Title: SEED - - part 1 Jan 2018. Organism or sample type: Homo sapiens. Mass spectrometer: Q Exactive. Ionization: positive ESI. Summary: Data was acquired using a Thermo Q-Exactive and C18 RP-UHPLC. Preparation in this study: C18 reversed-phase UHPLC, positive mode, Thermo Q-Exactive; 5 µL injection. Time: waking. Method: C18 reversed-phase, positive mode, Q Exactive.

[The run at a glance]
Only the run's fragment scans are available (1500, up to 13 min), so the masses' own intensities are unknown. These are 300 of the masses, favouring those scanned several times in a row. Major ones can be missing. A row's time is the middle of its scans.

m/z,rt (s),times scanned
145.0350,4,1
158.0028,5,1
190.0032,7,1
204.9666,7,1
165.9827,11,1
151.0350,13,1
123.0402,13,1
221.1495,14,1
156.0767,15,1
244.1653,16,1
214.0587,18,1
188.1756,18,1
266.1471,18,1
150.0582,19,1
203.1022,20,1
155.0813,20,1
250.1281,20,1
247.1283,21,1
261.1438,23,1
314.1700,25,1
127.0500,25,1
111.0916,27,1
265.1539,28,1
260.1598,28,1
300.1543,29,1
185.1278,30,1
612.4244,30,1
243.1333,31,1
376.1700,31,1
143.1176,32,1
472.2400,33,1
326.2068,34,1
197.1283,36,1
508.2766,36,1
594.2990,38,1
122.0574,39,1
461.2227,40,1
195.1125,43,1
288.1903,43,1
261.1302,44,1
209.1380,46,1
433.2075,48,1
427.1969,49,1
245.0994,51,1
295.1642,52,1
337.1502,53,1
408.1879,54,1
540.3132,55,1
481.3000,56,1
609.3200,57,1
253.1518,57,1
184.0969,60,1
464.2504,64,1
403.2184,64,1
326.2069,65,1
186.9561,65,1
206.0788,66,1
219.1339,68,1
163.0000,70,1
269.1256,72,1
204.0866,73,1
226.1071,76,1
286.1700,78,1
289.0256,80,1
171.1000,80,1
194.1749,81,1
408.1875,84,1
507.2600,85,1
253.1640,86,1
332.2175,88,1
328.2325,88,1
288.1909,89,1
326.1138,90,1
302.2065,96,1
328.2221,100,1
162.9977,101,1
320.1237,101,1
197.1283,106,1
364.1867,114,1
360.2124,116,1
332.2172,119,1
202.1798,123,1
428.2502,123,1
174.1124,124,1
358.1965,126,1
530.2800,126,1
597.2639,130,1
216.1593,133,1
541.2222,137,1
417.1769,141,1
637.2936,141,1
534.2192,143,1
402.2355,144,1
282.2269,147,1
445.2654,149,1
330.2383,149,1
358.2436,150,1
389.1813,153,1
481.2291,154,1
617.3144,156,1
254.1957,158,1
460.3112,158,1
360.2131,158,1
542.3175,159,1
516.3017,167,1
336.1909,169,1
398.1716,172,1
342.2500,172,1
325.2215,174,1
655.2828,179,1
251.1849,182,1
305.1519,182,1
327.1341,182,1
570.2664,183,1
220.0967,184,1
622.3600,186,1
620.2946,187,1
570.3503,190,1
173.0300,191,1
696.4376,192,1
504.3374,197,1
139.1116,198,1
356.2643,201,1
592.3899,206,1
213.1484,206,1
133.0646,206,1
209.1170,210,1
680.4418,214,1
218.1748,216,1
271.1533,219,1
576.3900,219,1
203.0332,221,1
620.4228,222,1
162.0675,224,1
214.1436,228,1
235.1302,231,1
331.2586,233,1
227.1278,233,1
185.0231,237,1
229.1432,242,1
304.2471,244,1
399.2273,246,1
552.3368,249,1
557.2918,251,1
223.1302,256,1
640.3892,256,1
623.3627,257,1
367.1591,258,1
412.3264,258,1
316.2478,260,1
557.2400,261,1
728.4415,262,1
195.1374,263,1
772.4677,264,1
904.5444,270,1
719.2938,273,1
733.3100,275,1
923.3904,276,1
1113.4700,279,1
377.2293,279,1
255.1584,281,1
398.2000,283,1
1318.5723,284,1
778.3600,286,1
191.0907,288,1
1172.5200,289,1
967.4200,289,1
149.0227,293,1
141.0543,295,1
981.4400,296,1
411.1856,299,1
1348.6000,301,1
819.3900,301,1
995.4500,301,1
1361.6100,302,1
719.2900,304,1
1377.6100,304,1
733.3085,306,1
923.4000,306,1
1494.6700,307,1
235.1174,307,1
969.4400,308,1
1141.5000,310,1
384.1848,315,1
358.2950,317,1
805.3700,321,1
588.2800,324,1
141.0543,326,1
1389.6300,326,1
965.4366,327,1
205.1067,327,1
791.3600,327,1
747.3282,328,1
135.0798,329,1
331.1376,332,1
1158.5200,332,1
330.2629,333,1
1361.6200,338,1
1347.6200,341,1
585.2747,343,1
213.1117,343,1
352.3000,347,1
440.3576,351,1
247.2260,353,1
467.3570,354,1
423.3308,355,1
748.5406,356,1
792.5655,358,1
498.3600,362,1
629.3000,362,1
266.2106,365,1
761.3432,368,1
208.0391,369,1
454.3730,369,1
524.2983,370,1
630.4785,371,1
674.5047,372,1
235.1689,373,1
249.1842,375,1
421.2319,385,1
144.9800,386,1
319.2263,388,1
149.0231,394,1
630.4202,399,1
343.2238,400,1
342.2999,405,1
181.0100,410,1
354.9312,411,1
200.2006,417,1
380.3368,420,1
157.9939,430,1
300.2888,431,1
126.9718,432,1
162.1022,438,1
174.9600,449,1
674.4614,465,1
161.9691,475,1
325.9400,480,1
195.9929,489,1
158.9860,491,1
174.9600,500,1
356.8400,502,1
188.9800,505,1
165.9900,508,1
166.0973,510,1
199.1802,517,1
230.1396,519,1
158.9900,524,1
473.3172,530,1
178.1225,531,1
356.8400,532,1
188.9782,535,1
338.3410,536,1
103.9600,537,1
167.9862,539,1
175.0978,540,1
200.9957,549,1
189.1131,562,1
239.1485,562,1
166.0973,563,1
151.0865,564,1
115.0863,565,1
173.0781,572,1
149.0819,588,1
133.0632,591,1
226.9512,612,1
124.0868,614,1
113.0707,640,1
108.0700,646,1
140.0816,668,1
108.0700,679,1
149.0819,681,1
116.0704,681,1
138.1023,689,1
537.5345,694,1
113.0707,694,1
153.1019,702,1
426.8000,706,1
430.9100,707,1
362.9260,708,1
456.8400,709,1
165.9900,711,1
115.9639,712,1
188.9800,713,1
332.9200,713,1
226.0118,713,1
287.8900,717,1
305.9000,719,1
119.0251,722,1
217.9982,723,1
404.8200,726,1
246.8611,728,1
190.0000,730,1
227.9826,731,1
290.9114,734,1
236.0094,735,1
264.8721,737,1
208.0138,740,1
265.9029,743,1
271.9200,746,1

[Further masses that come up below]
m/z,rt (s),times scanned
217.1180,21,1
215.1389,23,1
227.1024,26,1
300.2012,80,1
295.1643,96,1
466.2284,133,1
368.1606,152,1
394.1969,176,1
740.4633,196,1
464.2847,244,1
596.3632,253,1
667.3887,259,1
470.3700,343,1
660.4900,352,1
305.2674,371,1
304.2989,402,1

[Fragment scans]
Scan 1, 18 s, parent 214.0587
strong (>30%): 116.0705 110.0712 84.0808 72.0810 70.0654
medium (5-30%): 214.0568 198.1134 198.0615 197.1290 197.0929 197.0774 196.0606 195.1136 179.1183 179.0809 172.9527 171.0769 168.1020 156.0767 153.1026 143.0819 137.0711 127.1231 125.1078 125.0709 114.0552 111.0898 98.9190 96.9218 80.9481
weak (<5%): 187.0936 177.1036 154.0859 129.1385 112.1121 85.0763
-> Tentatively Citrulline, NC(=O)NCCCC(N)C(=O)O (C6H13N3O3, [M+K]+). Likely class: Carboxylic acids and derivatives. Another ion of the same compound would help confirm this.
Peak formulas, by exact mass:
- 214.0568 = C6H13KN3O3+ (precursor)
- 156.0767 = C6H10N3O2+
- 143.0819 = C6H11N2O2+ loss of H2KNO
- 125.0709 = C6H9N2O+
- 116.0705 = C5H10NO2+ loss of CH3KN2O
- 114.0552 = C5H8NO2+
- 110.0712 = C5H8N3+
- 85.0763 = C4H9N2+
- 84.0808 = C5H10N+
- 72.0810 = C4H10N+
- 70.0654 = C4H8N+

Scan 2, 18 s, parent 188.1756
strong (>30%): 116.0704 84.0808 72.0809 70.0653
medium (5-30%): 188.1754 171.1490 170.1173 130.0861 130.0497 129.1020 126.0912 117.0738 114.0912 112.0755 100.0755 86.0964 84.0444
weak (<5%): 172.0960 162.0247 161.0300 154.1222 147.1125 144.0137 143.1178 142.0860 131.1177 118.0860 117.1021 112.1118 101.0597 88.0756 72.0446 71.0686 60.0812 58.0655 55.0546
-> [M+H]+, C9H21N3O, CC(=O)NCCCNCCCCN, N1-Acetylspermidine [level 2]. Belongs to Organic acids and derivatives / Carboximidic acids and derivatives.
Peak formulas, by exact mass:
- 188.1754 = C9H22N3O+ (precursor)
- 171.1490 = C9H19N2O+ loss of NH3
- 143.1178 = C7H15N2O+ loss of C2H7N
- 131.1177 = C6H15N2O+ loss of C3H7N
- 129.1020 = C6H13N2O+ loss of C3H9N
- 117.1021 = C5H13N2O+ loss of C4H9N
- 114.0912 = C6H12NO+ loss of C3H10N2
- 112.1118 = C7H14N+ loss of C2H8N2O
- 100.0755 = C5H10NO+ loss of C4H12N2
- 88.0756 = C4H10NO+
- 86.0964 = C5H12N+
- 84.0808 = C5H10N+
- 84.0444 = C4H6NO+
- 72.0809 = C4H10N+
- 72.0446 = C3H6NO+
- 70.0653 = C4H8N+
- 60.0812 = C3H10N+
- 58.0655 = C3H8N+
- 55.0546 = C4H7+

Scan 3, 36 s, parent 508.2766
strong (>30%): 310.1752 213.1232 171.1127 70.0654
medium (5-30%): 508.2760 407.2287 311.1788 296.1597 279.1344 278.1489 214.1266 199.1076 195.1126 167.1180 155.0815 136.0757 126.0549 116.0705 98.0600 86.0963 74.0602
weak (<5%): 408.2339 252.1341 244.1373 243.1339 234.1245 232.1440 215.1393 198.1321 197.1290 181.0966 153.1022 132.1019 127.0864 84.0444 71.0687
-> Tentatively CC(O)C(N)C(=O)N1CCCC1C(=O)N1CCCC1C(=O)N1CCCC1C(=O)N1CCCC1C(=O)O or a related isomer (C24H37N5O7, [M+H]+). Likely class: Polypeptides.
Peak formulas, by exact mass:
- 508.2760 = C24H38N5O7+ (precursor)
- 407.2287 = C20H31N4O5+
- 310.1752 = C15H24N3O4+
- 296.1597 = C14H22N3O4+
- 279.1344 = C14H19N2O4+
- 278.1489 = C14H20N3O3+
- 243.1339 = C11H19N2O4+
- 213.1232 = C10H17N2O3+
- 199.1076 = C9H15N2O3+
- 195.1126 = C10H15N2O2+
- 171.1127 = C8H15N2O2+
- 167.1180 = C9H15N2O+
- 155.0815 = C7H11N2O2+
- 136.0757 = C8H10NO+
- 132.1019 = C6H14NO2+
- 126.0549 = C6H8NO2+
- 116.0705 = C5H10NO2+
- 98.0600 = C5H8NO+
- 86.0963 = C5H12N+
- 74.0602 = C3H8NO+
- 70.0654 = C4H8N+

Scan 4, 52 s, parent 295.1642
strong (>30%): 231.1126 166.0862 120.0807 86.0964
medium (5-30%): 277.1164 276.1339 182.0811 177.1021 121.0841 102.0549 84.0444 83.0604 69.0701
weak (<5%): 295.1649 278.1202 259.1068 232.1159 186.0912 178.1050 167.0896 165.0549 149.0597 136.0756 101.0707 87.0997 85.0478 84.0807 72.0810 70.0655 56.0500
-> Tentatively H-Leu-Tyr-OH, CC(C)CC(N)C(=O)NC(Cc1ccc(O)cc1)C(=O)O or a related isomer (C15H22N2O4, [M+H]+). Likely class: Carboxylic acids and derivatives.
Peak formulas, by exact mass:
- 295.1649 = C15H23N2O4+ (precursor)
- 231.1126 = C13H15N2O2+
- 186.0912 = C12H12NO+
- 182.0811 = C9H12NO3+
- 177.1021 = C10H13N2O+
- 166.0862 = C9H12NO2+
- 120.0807 = C8H10N+
- 102.0549 = C4H8NO2+
- 86.0964 = C5H12N+
- 84.0444 = C4H6NO+
- 83.0604 = C4H7N2+
- 69.0701 = C5H9+

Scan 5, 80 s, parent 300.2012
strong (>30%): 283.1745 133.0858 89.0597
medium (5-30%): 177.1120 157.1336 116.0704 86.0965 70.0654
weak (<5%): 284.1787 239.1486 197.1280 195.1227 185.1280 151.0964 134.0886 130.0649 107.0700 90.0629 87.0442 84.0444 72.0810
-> Tentatively Hexaethylene glycol, OCCOCCOCCOCCOCCOCCO (C12H26O7, [M+NH4]+). Likely class: Organooxygen compounds.
Structure candidates for C12H26O7 [M+NH4]+, most likely first:
- Hexaethylene glycol, OCCOCCOCCOCCOCCOCCO: 0.52
- other: 0.48
Peak formulas, by exact mass:
- 283.1745 = C12H27O7+ loss of NH3
- 133.0858 = C6H13O3+
- 89.0597 = C4H9O2+

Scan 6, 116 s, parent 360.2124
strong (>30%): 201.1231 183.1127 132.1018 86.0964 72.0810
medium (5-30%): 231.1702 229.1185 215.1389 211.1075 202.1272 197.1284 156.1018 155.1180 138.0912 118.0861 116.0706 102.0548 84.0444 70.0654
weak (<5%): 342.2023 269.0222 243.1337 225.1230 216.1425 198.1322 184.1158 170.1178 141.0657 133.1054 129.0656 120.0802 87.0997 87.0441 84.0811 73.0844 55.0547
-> Tentatively Glu-Val-Ile, CCC(C)C(NC(=O)C(NC(=O)C(N)CCC(=O)O)C(C)C)C(=O)O or a related isomer (C16H29N3O6, [M+H]+).
Structure candidates for C16H29N3O6 [M+H]+, most likely first:
- Glu-Val-Ile, CCC(C)C(NC(=O)C(NC(=O)C(N)CCC(=O)O)C(C)C)C(=O)O: 0.25
- Glu-Val-Leu, CC(C)CC(NC(=O)C(NC(=O)C(N)CCC(=O)O)C(C)C)C(=O)O: 0.13
- other: 0.62
Peak formulas, by exact mass:
- 231.1702 = C11H23N2O3+
- 229.1185 = C10H17N2O4+
- 215.1389 = C10H19N2O3+
- 211.1075 = C10H15N2O3+
- 201.1231 = C9H17N2O3+
- 197.1284 = C10H17N2O2+
- 183.1127 = C9H15N2O2+
- 156.1018 = C8H14NO2+
- 155.1180 = C8H15N2O+
- 138.0912 = C8H12NO+
- 132.1018 = C6H14NO2+
- 118.0861 = C5H12NO2+
- 116.0706 = C5H10NO2+
- 102.0548 = C4H8NO2+
- 86.0964 = C5H12N+
- 84.0444 = C4H6NO+
- 72.0810 = C4H10N+
- 70.0654 = C4H8N+

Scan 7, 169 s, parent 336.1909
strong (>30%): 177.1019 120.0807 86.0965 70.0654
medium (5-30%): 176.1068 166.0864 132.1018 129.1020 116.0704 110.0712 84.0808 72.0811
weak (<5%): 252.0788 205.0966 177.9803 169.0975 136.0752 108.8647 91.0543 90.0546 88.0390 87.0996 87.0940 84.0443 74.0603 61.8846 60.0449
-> Tentatively Leu-Gly-Phe, CC(C)CC(N)C(=O)NCC(=O)NC(Cc1ccccc1)C(=O)O or a related isomer (C17H25N3O4, [M+H]+).
Structure candidates for C17H25N3O4 [M+H]+, most likely first:
- Leu-Gly-Phe, CC(C)CC(N)C(=O)NCC(=O)NC(Cc1ccccc1)C(=O)O: 0.14
- Ile-Gly-Phe, CCC(C)C(N)C(=O)NCC(=O)NC(Cc1ccccc1)C(=O)O: 0.06
- Gly-Leu-Phe, CC(C)CC(NC(=O)CN)C(=O)NC(Cc1ccccc1)C(=O)O: 0.05
- other: 0.75
Peak formulas, by exact mass:
- 177.1019 = C10H13N2O+
- 176.1068 = C11H14NO+
- 166.0864 = C9H12NO2+
- 132.1018 = C6H14NO2+
- 129.1020 = C6H13N2O+
- 120.0807 = C8H10N+
- 116.0704 = C5H10NO2+
- 110.0712 = C5H8N3+
- 91.0543 = C7H7+
- 86.0965 = C5H12N+
- 84.0808 = C5H10N+
- 72.0811 = C4H10N+
- 70.0654 = C4H8N+

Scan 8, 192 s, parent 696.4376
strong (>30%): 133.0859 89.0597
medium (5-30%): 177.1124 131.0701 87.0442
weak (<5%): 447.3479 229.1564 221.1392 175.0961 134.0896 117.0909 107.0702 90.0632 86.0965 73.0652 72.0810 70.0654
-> Likely HO-PEG15-OH, OCCOCCOCCOCCOCCOCCOCCOCCOCCOCCOCCOCCOCCOCCOCCO (C30H62O16, [M+NH4]+). Likely class: Organooxygen compounds.
Structure candidates for C30H62O16 [M+NH4]+, most likely first:
- HO-PEG15-OH, OCCOCCOCCOCCOCCOCCOCCOCCOCCOCCOCCOCCOCCOCCOCCO: 0.89
- other: 0.11
Peak formulas, by exact mass:
- 177.1124 = C8H17O4+
- 133.0859 = C6H13O3+
- 131.0701 = C6H11O3+
- 89.0597 = C4H9O2+
- 87.0442 = C4H7O2+

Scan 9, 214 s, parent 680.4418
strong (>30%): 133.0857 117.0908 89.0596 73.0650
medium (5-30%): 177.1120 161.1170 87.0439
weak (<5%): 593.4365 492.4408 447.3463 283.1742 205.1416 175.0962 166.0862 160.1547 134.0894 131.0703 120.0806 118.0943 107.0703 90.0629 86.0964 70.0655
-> Tentatively CCOCCOCCOCCOCCOCCOCCOCCOCCOCCOCCOCCOCCOCCOCCO (C30H62O15, [M+NH4]+).
Structure candidates for C30H62O15 [M+NH4]+, most likely first:
- CCOCCOCCOCCOCCOCCOCCOCCOCCOCCOCCOCCOCCOCCOCCO: 0.67
- other: 0.33
Peak formulas, by exact mass:
- 177.1120 = C8H17O4+
- 161.1170 = C8H17O3+
- 133.0857 = C6H13O3+
- 131.0703 = C6H11O3+
- 117.0908 = C6H13O2+
- 89.0596 = C4H9O2+
- 87.0439 = C4H7O2+
- 73.0650 = C4H9O+

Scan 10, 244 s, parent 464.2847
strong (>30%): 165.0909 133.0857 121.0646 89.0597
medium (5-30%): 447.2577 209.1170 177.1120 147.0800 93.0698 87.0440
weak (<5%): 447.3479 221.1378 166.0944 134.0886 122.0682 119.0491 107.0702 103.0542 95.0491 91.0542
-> Tentatively OCCOCCOCCOCCOCCOCCOCCOCCOc1ccccc1 (C22H38O9, [M+NH4]+). Likely class: Phenol ethers.
Structure candidates for C22H38O9 [M+NH4]+, most likely first:
- OCCOCCOCCOCCOCCOCCOCCOCCOc1ccccc1: 0.68
- other: 0.32
Peak formulas, by exact mass:
- 447.2577 = C22H39O9+ loss of NH3
- 209.1170 = C12H17O3+
- 177.1120 = C8H17O4+
- 165.0909 = C10H13O2+
- 147.0800 = C10H11O+
- 133.0857 = C6H13O3+
- 121.0646 = C8H9O+
- 93.0698 = C7H9+
- 89.0597 = C4H9O2+
- 87.0440 = C4H7O2+

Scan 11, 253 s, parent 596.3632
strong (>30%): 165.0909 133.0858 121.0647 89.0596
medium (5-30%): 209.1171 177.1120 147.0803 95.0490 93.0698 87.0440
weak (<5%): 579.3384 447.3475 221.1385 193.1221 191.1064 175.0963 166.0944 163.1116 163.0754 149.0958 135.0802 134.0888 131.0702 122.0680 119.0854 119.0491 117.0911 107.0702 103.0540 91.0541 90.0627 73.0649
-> Likely OCCOCCOCCOCCOCCOCCOCCOCCOCCOCCOCCOc1ccccc1 (C28H50O12, [M+NH4]+). Likely class: Phenol ethers.
Structure candidates for C28H50O12 [M+NH4]+, most likely first:
- OCCOCCOCCOCCOCCOCCOCCOCCOCCOCCOCCOc1ccccc1: 0.77
- other: 0.23
Peak formulas, by exact mass:
- 209.1171 = C12H17O3+
- 177.1120 = C8H17O4+
- 165.0909 = C10H13O2+
- 147.0803 = C10H11O+
- 133.0858 = C6H13O3+
- 121.0647 = C8H9O+
- 95.0490 = C6H7O+
- 93.0698 = C7H9+
- 91.0541 = C7H7+
- 89.0596 = C4H9O2+
- 87.0440 = C4H7O2+

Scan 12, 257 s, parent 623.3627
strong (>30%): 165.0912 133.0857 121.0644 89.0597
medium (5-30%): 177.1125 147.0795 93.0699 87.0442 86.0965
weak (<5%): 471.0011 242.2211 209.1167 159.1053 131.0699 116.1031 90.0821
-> Likely OCCOCCOCCOCCOCCOCCOCCOCCOCCOCCOCCOCCOc1ccccc1 (C30H54O13, [M+H]+). Likely class: Phenol ethers.
Structure candidates for C30H54O13 [M+H]+, most likely first:
- OCCOCCOCCOCCOCCOCCOCCOCCOCCOCCOCCOCCOc1ccccc1: 0.71
- other: 0.29
Peak formulas, by exact mass:
- 209.1167 = C12H17O3+
- 177.1125 = C8H17O4+
- 165.0912 = C10H13O2+
- 147.0795 = C10H11O+
- 133.0857 = C6H13O3+
- 121.0644 = C8H9O+
- 93.0699 = C7H9+
- 89.0597 = C4H9O2+
- 87.0442 = C4H7O2+

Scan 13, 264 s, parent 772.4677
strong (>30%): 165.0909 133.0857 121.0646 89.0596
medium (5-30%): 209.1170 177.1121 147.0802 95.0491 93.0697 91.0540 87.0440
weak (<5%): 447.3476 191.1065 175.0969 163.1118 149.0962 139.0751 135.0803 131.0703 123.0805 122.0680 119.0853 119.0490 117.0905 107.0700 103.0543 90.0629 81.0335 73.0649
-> Likely OCCOCCOCCOCCOCCOCCOCCOCCOCCOCCOCCOCCOCCOCCOCCOc1ccccc1 (C36H66O16, [M+NH4]+). Likely class: Phenol ethers.
Structure candidates for C36H66O16 [M+NH4]+, most likely first:
- OCCOCCOCCOCCOCCOCCOCCOCCOCCOCCOCCOCCOCCOCCOCCOc1ccccc1: 0.72
- other: 0.28
Peak formulas, by exact mass:
- 209.1170 = C12H17O3+
- 177.1121 = C8H17O4+
- 165.0909 = C10H13O2+
- 147.0802 = C10H11O+
- 133.0857 = C6H13O3+
- 131.0703 = C6H11O3+
- 121.0646 = C8H9O+
- 95.0491 = C6H7O+
- 93.0697 = C7H9+
- 91.0540 = C7H7+
- 89.0596 = C4H9O2+
- 87.0440 = C4H7O2+

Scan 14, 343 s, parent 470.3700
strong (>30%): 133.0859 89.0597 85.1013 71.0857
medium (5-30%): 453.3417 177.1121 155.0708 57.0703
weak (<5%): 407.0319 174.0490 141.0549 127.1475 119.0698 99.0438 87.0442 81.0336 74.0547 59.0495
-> Tentatively CCCCCCCCCOCCOCCOCCOCCOCCOCCOCCO or a related isomer (C23H48O8, [M+NH4]+). Likely class: Organooxygen compounds.
Structure candidates for C23H48O8 [M+NH4]+, most likely first:
- CCCCCCCCCOCCOCCOCCOCCOCCOCCOCCO: 0.41
- CCC(C)CCCCCOCCOCCOCCOCCOCCOCCOCCO (in silico): 0.03
- CC(C)CCCCCCOCCOCCOCCOCCOCCOCCOCCO (in silico): 0.03
- other: 0.53
Peak formulas, by exact mass:
- 453.3417 = C23H49O8+ loss of NH3
- 177.1121 = C8H17O4+
- 155.0708 = C8H11O3+
- 141.0549 = C7H9O3+
- 133.0859 = C6H13O3+
- 127.1475 = C9H19+
- 89.0597 = C4H9O2+
- 87.0442 = C4H7O2+
- 85.1013 = C6H13+
- 81.0336 = C5H5O+
- 71.0857 = C5H11+
- 57.0703 = C4H9+

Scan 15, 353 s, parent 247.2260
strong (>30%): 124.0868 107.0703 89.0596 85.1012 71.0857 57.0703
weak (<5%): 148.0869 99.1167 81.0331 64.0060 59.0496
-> Tentatively 2-(2-decoxyethoxy)ethanol, CCCCCCCCCCOCCOCCO or a related isomer (C14H30O3, [M+H]+). Likely class: Organooxygen compounds.
Peak formulas, by exact mass:
- 107.0703 = C4H11O3+
- 85.1012 = C6H13+
- 71.0857 = C5H11+
- 57.0703 = C4H9+

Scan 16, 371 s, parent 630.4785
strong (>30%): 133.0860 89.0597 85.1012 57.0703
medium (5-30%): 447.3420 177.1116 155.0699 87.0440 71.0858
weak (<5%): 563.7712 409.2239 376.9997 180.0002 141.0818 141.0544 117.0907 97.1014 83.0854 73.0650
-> Tentatively CCCCCCCCCCCOCCOCCOCCOCCOCCOCCOCCOCCOCCOCCO or a related isomer (C31H64O11, [M+NH4]+). Likely class: Organooxygen compounds.
Peak formulas, by exact mass:
- 177.1116 = C8H17O4+
- 155.0699 = C8H11O3+
- 133.0860 = C6H13O3+
- 117.0907 = C6H13O2+
- 97.1014 = C7H13+
- 89.0597 = C4H9O2+
- 87.0440 = C4H7O2+
- 85.1012 = C6H13+
- 83.0854 = C6H11+
- 71.0858 = C5H11+
- 57.0703 = C4H9+

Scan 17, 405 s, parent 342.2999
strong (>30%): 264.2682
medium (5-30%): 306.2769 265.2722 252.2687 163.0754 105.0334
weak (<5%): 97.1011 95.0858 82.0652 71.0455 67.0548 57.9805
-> Likely the lipid Cer 20:1;O2 (C20H39NO3, [M+H]+).
Peak formulas, by exact mass:
- 264.2682 = C18H34N+ loss of C2H6O3
- 252.2687 = C17H34N+ loss of C3H6O3
- 105.0334 = C7H5O+
- 95.0858 = C7H11+
- 82.0652 = C5H8N+

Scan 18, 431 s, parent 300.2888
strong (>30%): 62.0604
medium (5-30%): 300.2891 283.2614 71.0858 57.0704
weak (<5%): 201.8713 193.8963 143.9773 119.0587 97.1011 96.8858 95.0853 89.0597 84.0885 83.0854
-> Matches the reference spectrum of Palmitoylethanolamide. Formula C18H37NO2, ion [M+H]+, structure CCCCCCCCCCCCCCCC(=O)NCCO. Chain isomers are possible. Compound class: Organic acids and derivatives > Carboximidic acids and derivatives.
Peak formulas, by exact mass:
- 300.2891 = C18H38NO2+ (precursor)
- 97.1011 = C7H13+
- 95.0853 = C7H11+
- 83.0854 = C6H11+
- 71.0858 = C5H11+
- 62.0604 = C2H8NO+
- 57.0704 = C4H9+

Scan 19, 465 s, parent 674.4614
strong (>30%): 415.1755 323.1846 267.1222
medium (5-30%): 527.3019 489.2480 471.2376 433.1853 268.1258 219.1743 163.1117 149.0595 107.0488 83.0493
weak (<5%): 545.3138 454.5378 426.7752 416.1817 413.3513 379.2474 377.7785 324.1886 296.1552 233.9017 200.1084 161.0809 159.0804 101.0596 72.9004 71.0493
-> Likely CC(C)(C)c1cc(CCC(=O)OCC(CO)(CO)COC(=O)CCc2cc(C(C)(C)C)c(O)c(C(C)(C)C)c2)cc(C(C)(C)C)c1O (C39H60O8, [M+NH4]+). Likely class: Benzene and substituted derivatives.
Structure candidates for C39H60O8 [M+NH4]+, most likely first:
- CC(C)(C)c1cc(CCC(=O)OCC(CO)(CO)COC(=O)CCc2cc(C(C)(C)C)c(O)c(C(C)(C)C)c2)cc(C(C)(C)C)c1O: 0.77
- other: 0.23
Peak formulas, by exact mass:
- 489.2480 = C27H37O8+
- 433.1853 = C23H29O8+
- 323.1846 = C18H27O5+
- 267.1222 = C14H19O5+
- 219.1743 = C15H23O+
- 163.1117 = C11H15O+
- 149.0595 = C9H9O2+
- 107.0488 = C7H7O+ hydroxybenzyl
- 83.0493 = C5H7O+

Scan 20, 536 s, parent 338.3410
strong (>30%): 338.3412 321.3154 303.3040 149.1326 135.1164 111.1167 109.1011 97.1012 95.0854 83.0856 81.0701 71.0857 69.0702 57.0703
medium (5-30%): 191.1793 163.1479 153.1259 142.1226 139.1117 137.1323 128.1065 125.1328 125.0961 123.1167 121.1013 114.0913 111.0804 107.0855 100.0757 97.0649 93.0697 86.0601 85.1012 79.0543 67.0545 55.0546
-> [M+H]+ of FA 22:1 amide, C22H43NO; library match, given at the level the spectrum supports. (fatty acid amide).
Peak formulas, by exact mass:
- 338.3412 = C22H44NO+ (precursor)
- 321.3154 = C22H41O+ loss of NH3
- 303.3040 = C22H39+ loss of H2O + NH3
- 163.1479 = C12H19+
- 149.1326 = C11H17+
- 142.1226 = C8H16NO+
- 139.1117 = C9H15O+
- 137.1323 = C10H17+
- 135.1164 = C10H15+
- 128.1065 = C7H14NO+
- 125.1328 = C9H17+
- 125.0961 = C8H13O+
- 123.1167 = C9H15+
- 121.1013 = C9H13+
- 114.0913 = C6H12NO+
- 111.1167 = C8H15+
- 111.0804 = C7H11O+
- 109.1011 = C8H13+
- 107.0855 = C8H11+
- 100.0757 = C5H10NO+
- 97.1012 = C7H13+
- 97.0649 = C6H9O+
- 95.0854 = C7H11+
- 93.0697 = C7H9+
- 86.0601 = C4H8NO+
- 85.1012 = C6H13+
- 83.0856 = C6H11+
- 81.0701 = C6H9+
- 79.0543 = C6H7+
- 71.0857 = C5H11+
- 69.0702 = C5H9+
- 67.0545 = C5H7+
- 57.0703 = C4H9+
- 55.0546 = C4H7+

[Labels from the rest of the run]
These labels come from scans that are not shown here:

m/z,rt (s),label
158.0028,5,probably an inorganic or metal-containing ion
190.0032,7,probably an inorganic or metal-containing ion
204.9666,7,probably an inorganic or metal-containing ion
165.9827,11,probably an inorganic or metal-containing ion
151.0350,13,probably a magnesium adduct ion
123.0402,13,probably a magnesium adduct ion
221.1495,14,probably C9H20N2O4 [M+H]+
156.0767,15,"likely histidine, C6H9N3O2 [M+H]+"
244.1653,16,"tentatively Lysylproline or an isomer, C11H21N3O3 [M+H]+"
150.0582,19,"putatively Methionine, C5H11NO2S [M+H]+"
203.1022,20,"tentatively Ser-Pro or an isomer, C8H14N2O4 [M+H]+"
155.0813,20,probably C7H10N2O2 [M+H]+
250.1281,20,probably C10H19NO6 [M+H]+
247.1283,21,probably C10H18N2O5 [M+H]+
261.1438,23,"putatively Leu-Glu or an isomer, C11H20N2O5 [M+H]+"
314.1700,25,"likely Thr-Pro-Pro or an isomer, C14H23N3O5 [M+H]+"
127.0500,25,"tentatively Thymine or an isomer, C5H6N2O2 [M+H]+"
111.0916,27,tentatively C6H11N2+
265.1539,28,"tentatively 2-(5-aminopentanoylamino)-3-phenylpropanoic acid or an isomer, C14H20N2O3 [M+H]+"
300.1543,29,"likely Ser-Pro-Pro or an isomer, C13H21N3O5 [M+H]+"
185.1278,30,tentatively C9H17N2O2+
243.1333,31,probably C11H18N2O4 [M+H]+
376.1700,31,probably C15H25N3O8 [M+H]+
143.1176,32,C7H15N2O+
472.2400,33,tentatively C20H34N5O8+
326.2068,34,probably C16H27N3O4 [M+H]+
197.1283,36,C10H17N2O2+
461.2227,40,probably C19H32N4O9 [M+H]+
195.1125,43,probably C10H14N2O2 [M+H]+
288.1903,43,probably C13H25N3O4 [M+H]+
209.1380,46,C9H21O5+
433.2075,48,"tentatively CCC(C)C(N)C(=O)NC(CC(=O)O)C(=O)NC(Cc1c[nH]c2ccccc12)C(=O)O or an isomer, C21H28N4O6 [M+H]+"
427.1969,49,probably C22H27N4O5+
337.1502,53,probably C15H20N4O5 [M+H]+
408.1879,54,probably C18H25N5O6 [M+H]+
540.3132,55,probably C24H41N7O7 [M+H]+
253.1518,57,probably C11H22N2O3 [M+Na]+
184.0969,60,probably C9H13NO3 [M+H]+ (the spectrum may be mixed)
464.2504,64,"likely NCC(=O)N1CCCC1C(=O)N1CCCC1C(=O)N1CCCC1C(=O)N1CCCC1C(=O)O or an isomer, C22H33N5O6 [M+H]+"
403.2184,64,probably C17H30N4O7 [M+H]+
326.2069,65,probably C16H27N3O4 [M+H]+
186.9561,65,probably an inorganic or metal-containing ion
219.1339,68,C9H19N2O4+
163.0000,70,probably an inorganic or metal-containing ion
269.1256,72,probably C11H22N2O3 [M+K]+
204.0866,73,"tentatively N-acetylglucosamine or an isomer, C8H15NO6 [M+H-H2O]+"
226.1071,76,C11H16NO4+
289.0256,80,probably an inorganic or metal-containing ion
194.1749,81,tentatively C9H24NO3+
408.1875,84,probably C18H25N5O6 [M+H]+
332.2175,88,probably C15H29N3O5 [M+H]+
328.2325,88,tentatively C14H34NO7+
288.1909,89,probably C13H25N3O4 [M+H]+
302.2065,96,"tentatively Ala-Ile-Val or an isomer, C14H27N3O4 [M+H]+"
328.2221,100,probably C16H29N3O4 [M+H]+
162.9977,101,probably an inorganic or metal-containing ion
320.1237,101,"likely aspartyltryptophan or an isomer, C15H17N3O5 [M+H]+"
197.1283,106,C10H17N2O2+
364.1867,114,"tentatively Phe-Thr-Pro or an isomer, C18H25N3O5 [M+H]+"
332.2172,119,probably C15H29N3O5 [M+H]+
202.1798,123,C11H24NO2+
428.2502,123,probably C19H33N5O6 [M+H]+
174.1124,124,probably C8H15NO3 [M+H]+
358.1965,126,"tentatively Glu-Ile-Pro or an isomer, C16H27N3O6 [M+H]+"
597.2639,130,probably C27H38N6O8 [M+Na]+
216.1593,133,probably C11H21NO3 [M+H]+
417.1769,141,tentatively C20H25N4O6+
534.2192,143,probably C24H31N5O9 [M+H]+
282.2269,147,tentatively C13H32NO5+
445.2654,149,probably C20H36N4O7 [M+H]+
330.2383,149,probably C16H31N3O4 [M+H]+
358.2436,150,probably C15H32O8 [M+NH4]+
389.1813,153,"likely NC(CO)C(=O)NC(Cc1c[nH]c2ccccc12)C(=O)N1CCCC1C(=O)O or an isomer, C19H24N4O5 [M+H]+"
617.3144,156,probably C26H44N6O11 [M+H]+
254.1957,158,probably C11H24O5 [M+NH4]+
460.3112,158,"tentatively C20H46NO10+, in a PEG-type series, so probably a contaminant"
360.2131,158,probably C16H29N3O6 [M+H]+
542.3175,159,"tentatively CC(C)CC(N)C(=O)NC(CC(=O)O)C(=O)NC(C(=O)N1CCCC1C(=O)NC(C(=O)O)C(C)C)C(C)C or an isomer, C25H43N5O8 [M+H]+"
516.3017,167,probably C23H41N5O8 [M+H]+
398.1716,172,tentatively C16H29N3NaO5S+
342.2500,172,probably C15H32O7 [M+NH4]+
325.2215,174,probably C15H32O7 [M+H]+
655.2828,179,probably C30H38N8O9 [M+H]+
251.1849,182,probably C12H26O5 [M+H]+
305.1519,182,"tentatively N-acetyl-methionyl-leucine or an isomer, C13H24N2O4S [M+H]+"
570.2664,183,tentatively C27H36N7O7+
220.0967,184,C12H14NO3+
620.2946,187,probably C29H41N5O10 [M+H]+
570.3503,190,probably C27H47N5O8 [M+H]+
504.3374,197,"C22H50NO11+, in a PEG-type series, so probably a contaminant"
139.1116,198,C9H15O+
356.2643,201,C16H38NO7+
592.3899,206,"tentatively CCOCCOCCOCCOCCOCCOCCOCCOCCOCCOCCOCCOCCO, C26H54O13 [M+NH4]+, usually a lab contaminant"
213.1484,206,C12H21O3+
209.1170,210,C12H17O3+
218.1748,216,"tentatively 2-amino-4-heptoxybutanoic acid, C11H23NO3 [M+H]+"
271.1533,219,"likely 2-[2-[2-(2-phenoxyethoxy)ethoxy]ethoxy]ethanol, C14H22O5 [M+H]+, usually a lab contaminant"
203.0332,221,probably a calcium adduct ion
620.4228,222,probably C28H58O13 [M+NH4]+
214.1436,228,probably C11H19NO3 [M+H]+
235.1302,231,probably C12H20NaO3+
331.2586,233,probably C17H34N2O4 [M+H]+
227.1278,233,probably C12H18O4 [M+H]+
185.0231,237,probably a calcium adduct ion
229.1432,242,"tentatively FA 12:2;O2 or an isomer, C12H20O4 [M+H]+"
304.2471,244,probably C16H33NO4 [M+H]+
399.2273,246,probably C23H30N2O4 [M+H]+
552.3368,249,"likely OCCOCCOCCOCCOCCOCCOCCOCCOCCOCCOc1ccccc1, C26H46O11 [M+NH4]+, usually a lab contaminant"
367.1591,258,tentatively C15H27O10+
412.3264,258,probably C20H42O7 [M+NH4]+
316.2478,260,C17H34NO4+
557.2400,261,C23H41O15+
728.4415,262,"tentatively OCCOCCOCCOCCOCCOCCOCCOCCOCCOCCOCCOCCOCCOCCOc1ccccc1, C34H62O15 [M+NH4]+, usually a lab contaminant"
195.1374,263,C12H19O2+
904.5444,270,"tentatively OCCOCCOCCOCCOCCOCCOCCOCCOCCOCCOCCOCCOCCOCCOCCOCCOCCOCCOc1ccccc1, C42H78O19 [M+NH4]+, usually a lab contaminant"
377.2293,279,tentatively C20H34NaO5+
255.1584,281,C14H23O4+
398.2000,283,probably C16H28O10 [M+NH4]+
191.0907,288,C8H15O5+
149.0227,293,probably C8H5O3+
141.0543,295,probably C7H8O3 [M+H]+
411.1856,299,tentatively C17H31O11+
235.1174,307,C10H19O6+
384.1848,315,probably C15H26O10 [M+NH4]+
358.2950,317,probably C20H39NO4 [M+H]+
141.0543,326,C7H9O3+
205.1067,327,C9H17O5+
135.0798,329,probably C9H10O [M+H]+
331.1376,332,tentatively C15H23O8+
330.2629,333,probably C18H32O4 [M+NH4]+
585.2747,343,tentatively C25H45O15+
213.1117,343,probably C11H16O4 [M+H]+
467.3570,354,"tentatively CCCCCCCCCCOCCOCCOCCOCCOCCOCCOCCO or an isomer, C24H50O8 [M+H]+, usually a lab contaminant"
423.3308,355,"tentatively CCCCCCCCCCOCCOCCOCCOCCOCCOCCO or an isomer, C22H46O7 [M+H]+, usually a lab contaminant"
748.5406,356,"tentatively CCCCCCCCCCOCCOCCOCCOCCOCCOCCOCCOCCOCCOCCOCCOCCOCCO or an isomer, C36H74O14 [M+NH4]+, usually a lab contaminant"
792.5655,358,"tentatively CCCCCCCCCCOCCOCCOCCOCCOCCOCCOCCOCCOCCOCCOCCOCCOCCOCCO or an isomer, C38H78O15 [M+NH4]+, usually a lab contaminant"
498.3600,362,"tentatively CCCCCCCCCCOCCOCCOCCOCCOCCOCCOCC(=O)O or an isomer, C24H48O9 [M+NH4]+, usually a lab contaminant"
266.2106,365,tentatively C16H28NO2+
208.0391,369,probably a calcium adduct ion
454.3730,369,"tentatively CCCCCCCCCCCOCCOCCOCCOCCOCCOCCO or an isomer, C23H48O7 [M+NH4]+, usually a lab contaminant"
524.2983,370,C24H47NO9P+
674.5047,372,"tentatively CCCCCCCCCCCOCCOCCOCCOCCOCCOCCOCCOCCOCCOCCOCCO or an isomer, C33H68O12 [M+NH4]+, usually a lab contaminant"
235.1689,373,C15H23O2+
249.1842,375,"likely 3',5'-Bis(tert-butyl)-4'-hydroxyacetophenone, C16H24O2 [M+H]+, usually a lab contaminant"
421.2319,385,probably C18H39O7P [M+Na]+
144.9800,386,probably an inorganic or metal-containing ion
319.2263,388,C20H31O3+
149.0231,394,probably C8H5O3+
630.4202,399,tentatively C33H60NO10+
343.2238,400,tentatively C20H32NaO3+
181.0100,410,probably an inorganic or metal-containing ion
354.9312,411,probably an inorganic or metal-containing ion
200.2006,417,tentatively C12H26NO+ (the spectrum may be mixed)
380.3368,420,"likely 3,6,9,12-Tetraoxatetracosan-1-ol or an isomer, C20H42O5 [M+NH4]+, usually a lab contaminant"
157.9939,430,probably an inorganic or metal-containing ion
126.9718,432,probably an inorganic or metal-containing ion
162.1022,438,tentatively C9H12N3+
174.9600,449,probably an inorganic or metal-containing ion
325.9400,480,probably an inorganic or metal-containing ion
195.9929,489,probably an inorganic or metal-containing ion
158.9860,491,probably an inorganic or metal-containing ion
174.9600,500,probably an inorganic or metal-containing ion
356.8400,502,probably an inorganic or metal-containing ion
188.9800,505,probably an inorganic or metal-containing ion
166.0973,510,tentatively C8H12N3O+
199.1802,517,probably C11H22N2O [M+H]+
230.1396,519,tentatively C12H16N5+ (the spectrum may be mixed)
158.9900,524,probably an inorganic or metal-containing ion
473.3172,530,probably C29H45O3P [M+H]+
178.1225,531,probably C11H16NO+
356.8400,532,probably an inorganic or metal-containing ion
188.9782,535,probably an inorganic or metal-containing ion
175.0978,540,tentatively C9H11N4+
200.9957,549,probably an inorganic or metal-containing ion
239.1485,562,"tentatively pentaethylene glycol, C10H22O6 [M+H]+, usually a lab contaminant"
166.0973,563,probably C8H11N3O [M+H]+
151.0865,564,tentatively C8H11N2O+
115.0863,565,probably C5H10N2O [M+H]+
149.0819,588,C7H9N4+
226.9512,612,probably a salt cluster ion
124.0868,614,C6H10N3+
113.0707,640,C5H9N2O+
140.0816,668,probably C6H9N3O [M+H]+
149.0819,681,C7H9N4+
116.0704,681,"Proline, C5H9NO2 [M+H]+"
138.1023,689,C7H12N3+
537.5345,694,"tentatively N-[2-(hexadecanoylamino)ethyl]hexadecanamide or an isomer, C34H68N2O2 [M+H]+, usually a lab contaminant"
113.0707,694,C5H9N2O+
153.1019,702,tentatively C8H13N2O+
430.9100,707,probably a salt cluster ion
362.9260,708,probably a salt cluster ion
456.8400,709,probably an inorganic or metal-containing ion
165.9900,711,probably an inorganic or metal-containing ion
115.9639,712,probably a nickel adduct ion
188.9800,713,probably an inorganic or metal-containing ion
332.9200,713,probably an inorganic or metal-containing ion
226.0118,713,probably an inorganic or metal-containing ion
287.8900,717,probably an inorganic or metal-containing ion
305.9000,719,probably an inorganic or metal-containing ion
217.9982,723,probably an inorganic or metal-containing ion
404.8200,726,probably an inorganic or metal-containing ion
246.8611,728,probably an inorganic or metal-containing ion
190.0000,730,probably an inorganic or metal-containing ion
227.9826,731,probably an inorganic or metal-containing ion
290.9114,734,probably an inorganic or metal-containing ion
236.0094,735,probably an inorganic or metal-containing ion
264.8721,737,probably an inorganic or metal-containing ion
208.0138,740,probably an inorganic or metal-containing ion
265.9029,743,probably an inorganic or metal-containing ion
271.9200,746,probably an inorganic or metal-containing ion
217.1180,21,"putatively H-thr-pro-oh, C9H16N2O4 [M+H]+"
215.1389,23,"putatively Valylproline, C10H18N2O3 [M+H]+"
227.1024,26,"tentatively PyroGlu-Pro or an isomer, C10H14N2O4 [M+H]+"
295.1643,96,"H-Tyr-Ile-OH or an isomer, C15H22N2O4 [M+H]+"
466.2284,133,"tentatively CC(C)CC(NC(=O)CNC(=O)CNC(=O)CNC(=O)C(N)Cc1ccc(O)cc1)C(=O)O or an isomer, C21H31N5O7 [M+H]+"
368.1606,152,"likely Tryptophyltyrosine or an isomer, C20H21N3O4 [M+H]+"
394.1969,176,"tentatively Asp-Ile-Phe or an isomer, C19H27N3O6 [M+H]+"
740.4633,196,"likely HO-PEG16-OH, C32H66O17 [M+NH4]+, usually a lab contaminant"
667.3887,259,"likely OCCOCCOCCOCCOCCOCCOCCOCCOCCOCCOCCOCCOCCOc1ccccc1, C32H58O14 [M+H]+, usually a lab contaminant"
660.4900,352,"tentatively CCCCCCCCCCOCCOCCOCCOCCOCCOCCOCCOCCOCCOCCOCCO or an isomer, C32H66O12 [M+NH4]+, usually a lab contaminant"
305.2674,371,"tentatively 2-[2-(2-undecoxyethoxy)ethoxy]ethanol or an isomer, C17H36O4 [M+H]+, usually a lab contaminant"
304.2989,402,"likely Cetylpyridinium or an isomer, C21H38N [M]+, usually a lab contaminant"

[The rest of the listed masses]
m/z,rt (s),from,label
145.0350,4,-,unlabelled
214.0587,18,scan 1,"tentatively Citrulline, C6H13N3O3 [M+K]+"
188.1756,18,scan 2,"putatively N1-Acetylspermidine, C9H21N3O [M+H]+"
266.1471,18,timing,probably [M+Na]+ of the molecule that gives 244.1653 (tentatively Lysylproline or an isomer)
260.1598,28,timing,probably [M+NH4]+ of the molecule that gives 243.1333 (C11H18N2O4)
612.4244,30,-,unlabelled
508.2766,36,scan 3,"tentatively CC(O)C(N)C(=O)N1CCCC1C(=O)N1CCCC1C(=O)N1CCCC1C(=O)N1CCCC1C(=O)O or an isomer, C24H37N5O7 [M+H]+"
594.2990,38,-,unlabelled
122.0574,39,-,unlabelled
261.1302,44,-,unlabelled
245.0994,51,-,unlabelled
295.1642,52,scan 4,"tentatively H-Leu-Tyr-OH or an isomer, C15H22N2O4 [M+H]+"
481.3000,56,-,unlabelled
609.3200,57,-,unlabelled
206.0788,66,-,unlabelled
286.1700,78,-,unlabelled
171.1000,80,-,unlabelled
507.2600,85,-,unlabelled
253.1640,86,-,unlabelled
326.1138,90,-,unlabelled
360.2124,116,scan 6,"tentatively Glu-Val-Ile or an isomer, C16H29N3O6 [M+H]+"
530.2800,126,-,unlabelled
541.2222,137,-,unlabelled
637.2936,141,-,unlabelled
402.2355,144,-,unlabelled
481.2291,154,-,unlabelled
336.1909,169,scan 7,"tentatively Leu-Gly-Phe or an isomer, C17H25N3O4 [M+H]+"
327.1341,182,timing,probably [M+Na]+ of the molecule that gives 305.1519 (tentatively N-acetyl-methionyl-leucine or an isomer)
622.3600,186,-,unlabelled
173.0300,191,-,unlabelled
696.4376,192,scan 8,"likely HO-PEG15-OH, C30H62O16 [M+NH4]+, usually a lab contaminant"
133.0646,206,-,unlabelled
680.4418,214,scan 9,"tentatively CCOCCOCCOCCOCCOCCOCCOCCOCCOCCOCCOCCOCCOCCOCCO, C30H62O15 [M+NH4]+, usually a lab contaminant"
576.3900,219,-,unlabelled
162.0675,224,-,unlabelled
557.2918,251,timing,"probably [M+Na]+ of the molecule that gives 552.3368 (likely OCCOCCOCCOCCOCCOCCOCCOCCOCCOCCOc1ccccc1), usually a lab contaminant"
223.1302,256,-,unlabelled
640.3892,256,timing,"probably [M+NH4]+ of the molecule that gives 623.3627 (C30H54O13), usually a lab contaminant"
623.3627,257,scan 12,"likely OCCOCCOCCOCCOCCOCCOCCOCCOCCOCCOCCOCCOc1ccccc1, C30H54O13 [M+H]+, usually a lab contaminant"
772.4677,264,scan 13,"likely OCCOCCOCCOCCOCCOCCOCCOCCOCCOCCOCCOCCOCCOCCOCCOc1ccccc1, C36H66O16 [M+NH4]+, usually a lab contaminant"
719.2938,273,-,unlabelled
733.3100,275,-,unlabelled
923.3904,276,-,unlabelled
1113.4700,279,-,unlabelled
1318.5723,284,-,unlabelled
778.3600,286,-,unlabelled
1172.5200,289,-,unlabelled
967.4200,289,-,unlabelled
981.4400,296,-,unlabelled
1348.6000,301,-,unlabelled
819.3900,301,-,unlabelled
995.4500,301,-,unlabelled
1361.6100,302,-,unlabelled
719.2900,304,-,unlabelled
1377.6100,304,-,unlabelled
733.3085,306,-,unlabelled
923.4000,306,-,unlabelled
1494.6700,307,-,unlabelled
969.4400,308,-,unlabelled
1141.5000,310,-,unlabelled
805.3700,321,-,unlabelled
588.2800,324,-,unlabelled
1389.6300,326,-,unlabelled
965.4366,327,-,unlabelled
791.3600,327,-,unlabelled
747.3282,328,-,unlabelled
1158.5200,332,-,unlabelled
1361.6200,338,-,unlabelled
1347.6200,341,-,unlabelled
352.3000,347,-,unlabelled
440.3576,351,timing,"probably [M+NH4]+ of the molecule that gives 423.3308 (tentatively CCCCCCCCCCOCCOCCOCCOCCOCCOCCO or an isomer), usually a lab contaminant"
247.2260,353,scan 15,"tentatively 2-(2-decoxyethoxy)ethanol or an isomer, C14H30O3 [M+H]+, usually a lab contaminant"
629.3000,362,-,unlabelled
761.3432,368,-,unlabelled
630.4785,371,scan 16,"tentatively CCCCCCCCCCCOCCOCCOCCOCCOCCOCCOCCOCCOCCOCCO or an isomer, C31H64O11 [M+NH4]+, usually a lab contaminant"
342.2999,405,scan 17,"likely Cer 20:1;O2, C20H39NO3 [M+H]+"
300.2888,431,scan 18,"putatively Palmitoylethanolamide or an isomer, C18H37NO2 [M+H]+"
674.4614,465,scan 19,"likely CC(C)(C)c1cc(CCC(=O)OCC(CO)(CO)COC(=O)CCc2cc(C(C)(C)C)c(O)c(C(C)(C)C)c2)cc(C(C)(C)C)c1O, C39H60O8 [M+NH4]+, usually a lab contaminant"
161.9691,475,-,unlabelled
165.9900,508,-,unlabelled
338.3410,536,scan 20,"putatively FA 22:1 amide, C22H43NO [M+H]+, usually a lab contaminant"
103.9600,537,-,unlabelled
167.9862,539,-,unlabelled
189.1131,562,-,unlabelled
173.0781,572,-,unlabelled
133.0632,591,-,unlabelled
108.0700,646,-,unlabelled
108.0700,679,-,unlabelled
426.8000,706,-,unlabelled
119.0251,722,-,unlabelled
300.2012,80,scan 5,"tentatively Hexaethylene glycol, C12H26O7 [M+NH4]+, usually a lab contaminant"
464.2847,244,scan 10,"tentatively OCCOCCOCCOCCOCCOCCOCCOCCOc1ccccc1, C22H38O9 [M+NH4]+, usually a lab contaminant"
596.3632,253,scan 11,"likely OCCOCCOCCOCCOCCOCCOCCOCCOCCOCCOCCOc1ccccc1, C28H50O12 [M+NH4]+, usually a lab contaminant"
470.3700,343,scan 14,"tentatively CCCCCCCCCOCCOCCOCCOCCOCCOCCOCCO or an isomer, C23H48O8 [M+NH4]+, usually a lab contaminant"

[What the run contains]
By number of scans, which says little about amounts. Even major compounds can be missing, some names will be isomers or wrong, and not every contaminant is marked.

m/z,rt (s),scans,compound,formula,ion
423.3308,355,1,"tentatively CCCCCCCCCCOCCOCCOCCOCCOCCOCCO or an isomer, usually a lab contaminant",C22H46O7,[M+H]+
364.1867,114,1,tentatively Phe-Thr-Pro or an isomer,C18H25N3O5,[M+H]+
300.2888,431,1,putatively Palmitoylethanolamide or an isomer,C18H37NO2,[M+H]+
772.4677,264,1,"likely OCCOCCOCCOCCOCCOCCOCCOCCOCCOCCOCCOCCOCCOCCOCCOc1ccccc1, usually a lab contaminant",C36H66O16,[M+NH4]+
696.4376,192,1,"likely HO-PEG15-OH, usually a lab contaminant",C30H62O16,[M+NH4]+
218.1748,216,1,tentatively 2-amino-4-heptoxybutanoic acid,C11H23NO3,[M+H]+
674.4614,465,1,"likely CC(C)(C)c1cc(CCC(=O)OCC(CO)(CO)COC(=O)CCc2cc(C(C)(C)C)c(O)c(C(C)(C)C)c2)cc(C(C)(C)C)c1O, usually a lab contaminant",C39H60O8,[M+NH4]+
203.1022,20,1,tentatively Ser-Pro or an isomer,C8H14N2O4,[M+H]+
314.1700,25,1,likely Thr-Pro-Pro or an isomer,C14H23N3O5,[M+H]+
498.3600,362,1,"tentatively CCCCCCCCCCOCCOCCOCCOCCOCCOCCOCC(=O)O or an isomer, usually a lab contaminant",C24H48O9,[M+NH4]+
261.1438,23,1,putatively Leu-Glu or an isomer,C11H20N2O5,[M+H]+
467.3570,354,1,"tentatively CCCCCCCCCCOCCOCCOCCOCCOCCOCCOCCO or an isomer, usually a lab contaminant",C24H50O8,[M+H]+
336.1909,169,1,tentatively Leu-Gly-Phe or an isomer,C17H25N3O4,[M+H]+
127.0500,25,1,tentatively Thymine or an isomer,C5H6N2O2,[M+H]+
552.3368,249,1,"likely OCCOCCOCCOCCOCCOCCOCCOCCOCCOCCOc1ccccc1, usually a lab contaminant",C26H46O11,[M+NH4]+
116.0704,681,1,Proline,C5H9NO2,[M+H]+
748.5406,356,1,"tentatively CCCCCCCCCCOCCOCCOCCOCCOCCOCCOCCOCCOCCOCCOCCOCCOCCO or an isomer, usually a lab contaminant",C36H74O14,[M+NH4]+
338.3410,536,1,"putatively FA 22:1 amide, usually a lab contaminant",C22H43NO,[M+H]+
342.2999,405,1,likely Cer 20:1;O2,C20H39NO3,[M+H]+
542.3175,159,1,tentatively CC(C)CC(N)C(=O)NC(CC(=O)O)C(=O)NC(C(=O)N1CCCC1C(=O)NC(C(=O)O)C(C)C)C(C)C or an isomer,C25H43N5O8,[M+H]+
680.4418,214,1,"tentatively CCOCCOCCOCCOCCOCCOCCOCCOCCOCCOCCOCCOCCOCCOCCO, usually a lab contaminant",C30H62O15,[M+NH4]+
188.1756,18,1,putatively N1-Acetylspermidine,C9H21N3O,[M+H]+
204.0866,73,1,tentatively N-acetylglucosamine or an isomer,C8H15NO6,[M+H-H2O]+
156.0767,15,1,likely histidine,C6H9N3O2,[M+H]+
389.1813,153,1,likely NC(CO)C(=O)NC(Cc1c[nH]c2ccccc12)C(=O)N1CCCC1C(=O)O or an isomer,C19H24N4O5,[M+H]+
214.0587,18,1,tentatively Citrulline,C6H13N3O3,[M+K]+
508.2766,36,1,tentatively CC(O)C(N)C(=O)N1CCCC1C(=O)N1CCCC1C(=O)N1CCCC1C(=O)N1CCCC1C(=O)O or an isomer,C24H37N5O7,[M+H]+
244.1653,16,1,tentatively Lysylproline or an isomer,C11H21N3O3,[M+H]+
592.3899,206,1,"tentatively CCOCCOCCOCCOCCOCCOCCOCCOCCOCCOCCOCCOCCO, usually a lab contaminant",C26H54O13,[M+NH4]+
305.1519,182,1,tentatively N-acetyl-methionyl-leucine or an isomer,C13H24N2O4S,[M+H]+
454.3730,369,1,"tentatively CCCCCCCCCCCOCCOCCOCCOCCOCCOCCO or an isomer, usually a lab contaminant",C23H48O7,[M+NH4]+
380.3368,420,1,"likely 3,6,9,12-Tetraoxatetracosan-1-ol or an isomer, usually a lab contaminant",C20H42O5,[M+NH4]+
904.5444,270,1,"tentatively OCCOCCOCCOCCOCCOCCOCCOCCOCCOCCOCCOCCOCCOCCOCCOCCOCCOCCOc1ccccc1, usually a lab contaminant",C42H78O19,[M+NH4]+
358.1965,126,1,tentatively Glu-Ile-Pro or an isomer,C16H27N3O6,[M+H]+
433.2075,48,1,tentatively CCC(C)C(N)C(=O)NC(CC(=O)O)C(=O)NC(Cc1c[nH]c2ccccc12)C(=O)O or an isomer,C21H28N4O6,[M+H]+
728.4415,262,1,"tentatively OCCOCCOCCOCCOCCOCCOCCOCCOCCOCCOCCOCCOCCOCCOc1ccccc1, usually a lab contaminant",C34H62O15,[M+NH4]+
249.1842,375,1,"likely 3',5'-Bis(tert-butyl)-4'-hydroxyacetophenone, usually a lab contaminant",C16H24O2,[M+H]+
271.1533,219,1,"likely 2-[2-[2-(2-phenoxyethoxy)ethoxy]ethoxy]ethanol, usually a lab contaminant",C14H22O5,[M+H]+
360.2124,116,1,tentatively Glu-Val-Ile or an isomer,C16H29N3O6,[M+H]+
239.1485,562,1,"tentatively pentaethylene glycol, usually a lab contaminant",C10H22O6,[M+H]+
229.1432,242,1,tentatively FA 12:2;O2 or an isomer,C12H20O4,[M+H]+
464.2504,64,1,likely NCC(=O)N1CCCC1C(=O)N1CCCC1C(=O)N1CCCC1C(=O)N1CCCC1C(=O)O or an isomer,C22H33N5O6,[M+H]+
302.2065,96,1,tentatively Ala-Ile-Val or an isomer,C14H27N3O4,[M+H]+
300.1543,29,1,likely Ser-Pro-Pro or an isomer,C13H21N3O5,[M+H]+
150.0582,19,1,putatively Methionine,C5H11NO2S,[M+H]+
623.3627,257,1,"likely OCCOCCOCCOCCOCCOCCOCCOCCOCCOCCOCCOCCOc1ccccc1, usually a lab contaminant",C30H54O13,[M+H]+
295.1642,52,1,tentatively H-Leu-Tyr-OH or an isomer,C15H22N2O4,[M+H]+
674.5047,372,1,"tentatively CCCCCCCCCCCOCCOCCOCCOCCOCCOCCOCCOCCOCCOCCOCCO or an isomer, usually a lab contaminant",C33H68O12,[M+NH4]+
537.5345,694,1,"tentatively N-[2-(hexadecanoylamino)ethyl]hexadecanamide or an isomer, usually a lab contaminant",C34H68N2O2,[M+H]+
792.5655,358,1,"tentatively CCCCCCCCCCOCCOCCOCCOCCOCCOCCOCCOCCOCCOCCOCCOCCOCCOCCO or an isomer, usually a lab contaminant",C38H78O15,[M+NH4]+
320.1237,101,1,likely aspartyltryptophan or an isomer,C15H17N3O5,[M+H]+
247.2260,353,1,"tentatively 2-(2-decoxyethoxy)ethanol or an isomer, usually a lab contaminant",C14H30O3,[M+H]+
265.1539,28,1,tentatively 2-(5-aminopentanoylamino)-3-phenylpropanoic acid or an isomer,C14H20N2O3,[M+H]+
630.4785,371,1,"tentatively CCCCCCCCCCCOCCOCCOCCOCCOCCOCCOCCOCCOCCOCCO or an isomer, usually a lab contaminant",C31H64O11,[M+NH4]+
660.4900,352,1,"tentatively CCCCCCCCCCOCCOCCOCCOCCOCCOCCOCCOCCOCCOCCOCCO or an isomer, usually a lab contaminant",C32H66O12,[M+NH4]+
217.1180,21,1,putatively H-thr-pro-oh,C9H16N2O4,[M+H]+
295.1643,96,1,H-Tyr-Ile-OH or an isomer,C15H22N2O4,[M+H]+
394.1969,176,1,tentatively Asp-Ile-Phe or an isomer,C19H27N3O6,[M+H]+
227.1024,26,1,tentatively PyroGlu-Pro or an isomer,C10H14N2O4,[M+H]+
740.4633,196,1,"likely HO-PEG16-OH, usually a lab contaminant",C32H66O17,[M+NH4]+
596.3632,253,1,"likely OCCOCCOCCOCCOCCOCCOCCOCCOCCOCCOCCOc1ccccc1, usually a lab contaminant",C28H50O12,[M+NH4]+
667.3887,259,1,"likely OCCOCCOCCOCCOCCOCCOCCOCCOCCOCCOCCOCCOCCOc1ccccc1, usually a lab contaminant",C32H58O14,[M+H]+
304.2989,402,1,"likely Cetylpyridinium or an isomer, usually a lab contaminant",C21H38N,[M]+
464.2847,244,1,"tentatively OCCOCCOCCOCCOCCOCCOCCOCCOc1ccccc1, usually a lab contaminant",C22H38O9,[M+NH4]+
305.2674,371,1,"tentatively 2-[2-(2-undecoxyethoxy)ethoxy]ethanol or an isomer, usually a lab contaminant",C17H36O4,[M+H]+
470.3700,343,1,"tentatively CCCCCCCCCOCCOCCOCCOCCOCCOCCOCCO or an isomer, usually a lab contaminant",C23H48O8,[M+NH4]+
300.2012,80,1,"tentatively Hexaethylene glycol, usually a lab contaminant",C12H26O7,[M+NH4]+
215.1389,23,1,putatively Valylproline,C10H18N2O3,[M+H]+
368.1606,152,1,likely Tryptophyltyrosine or an isomer,C20H21N3O4,[M+H]+
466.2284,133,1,tentatively CC(C)CC(NC(=O)CNC(=O)CNC(=O)CNC(=O)C(N)Cc1ccc(O)cc1)C(=O)O or an isomer,C21H31N5O7,[M+H]+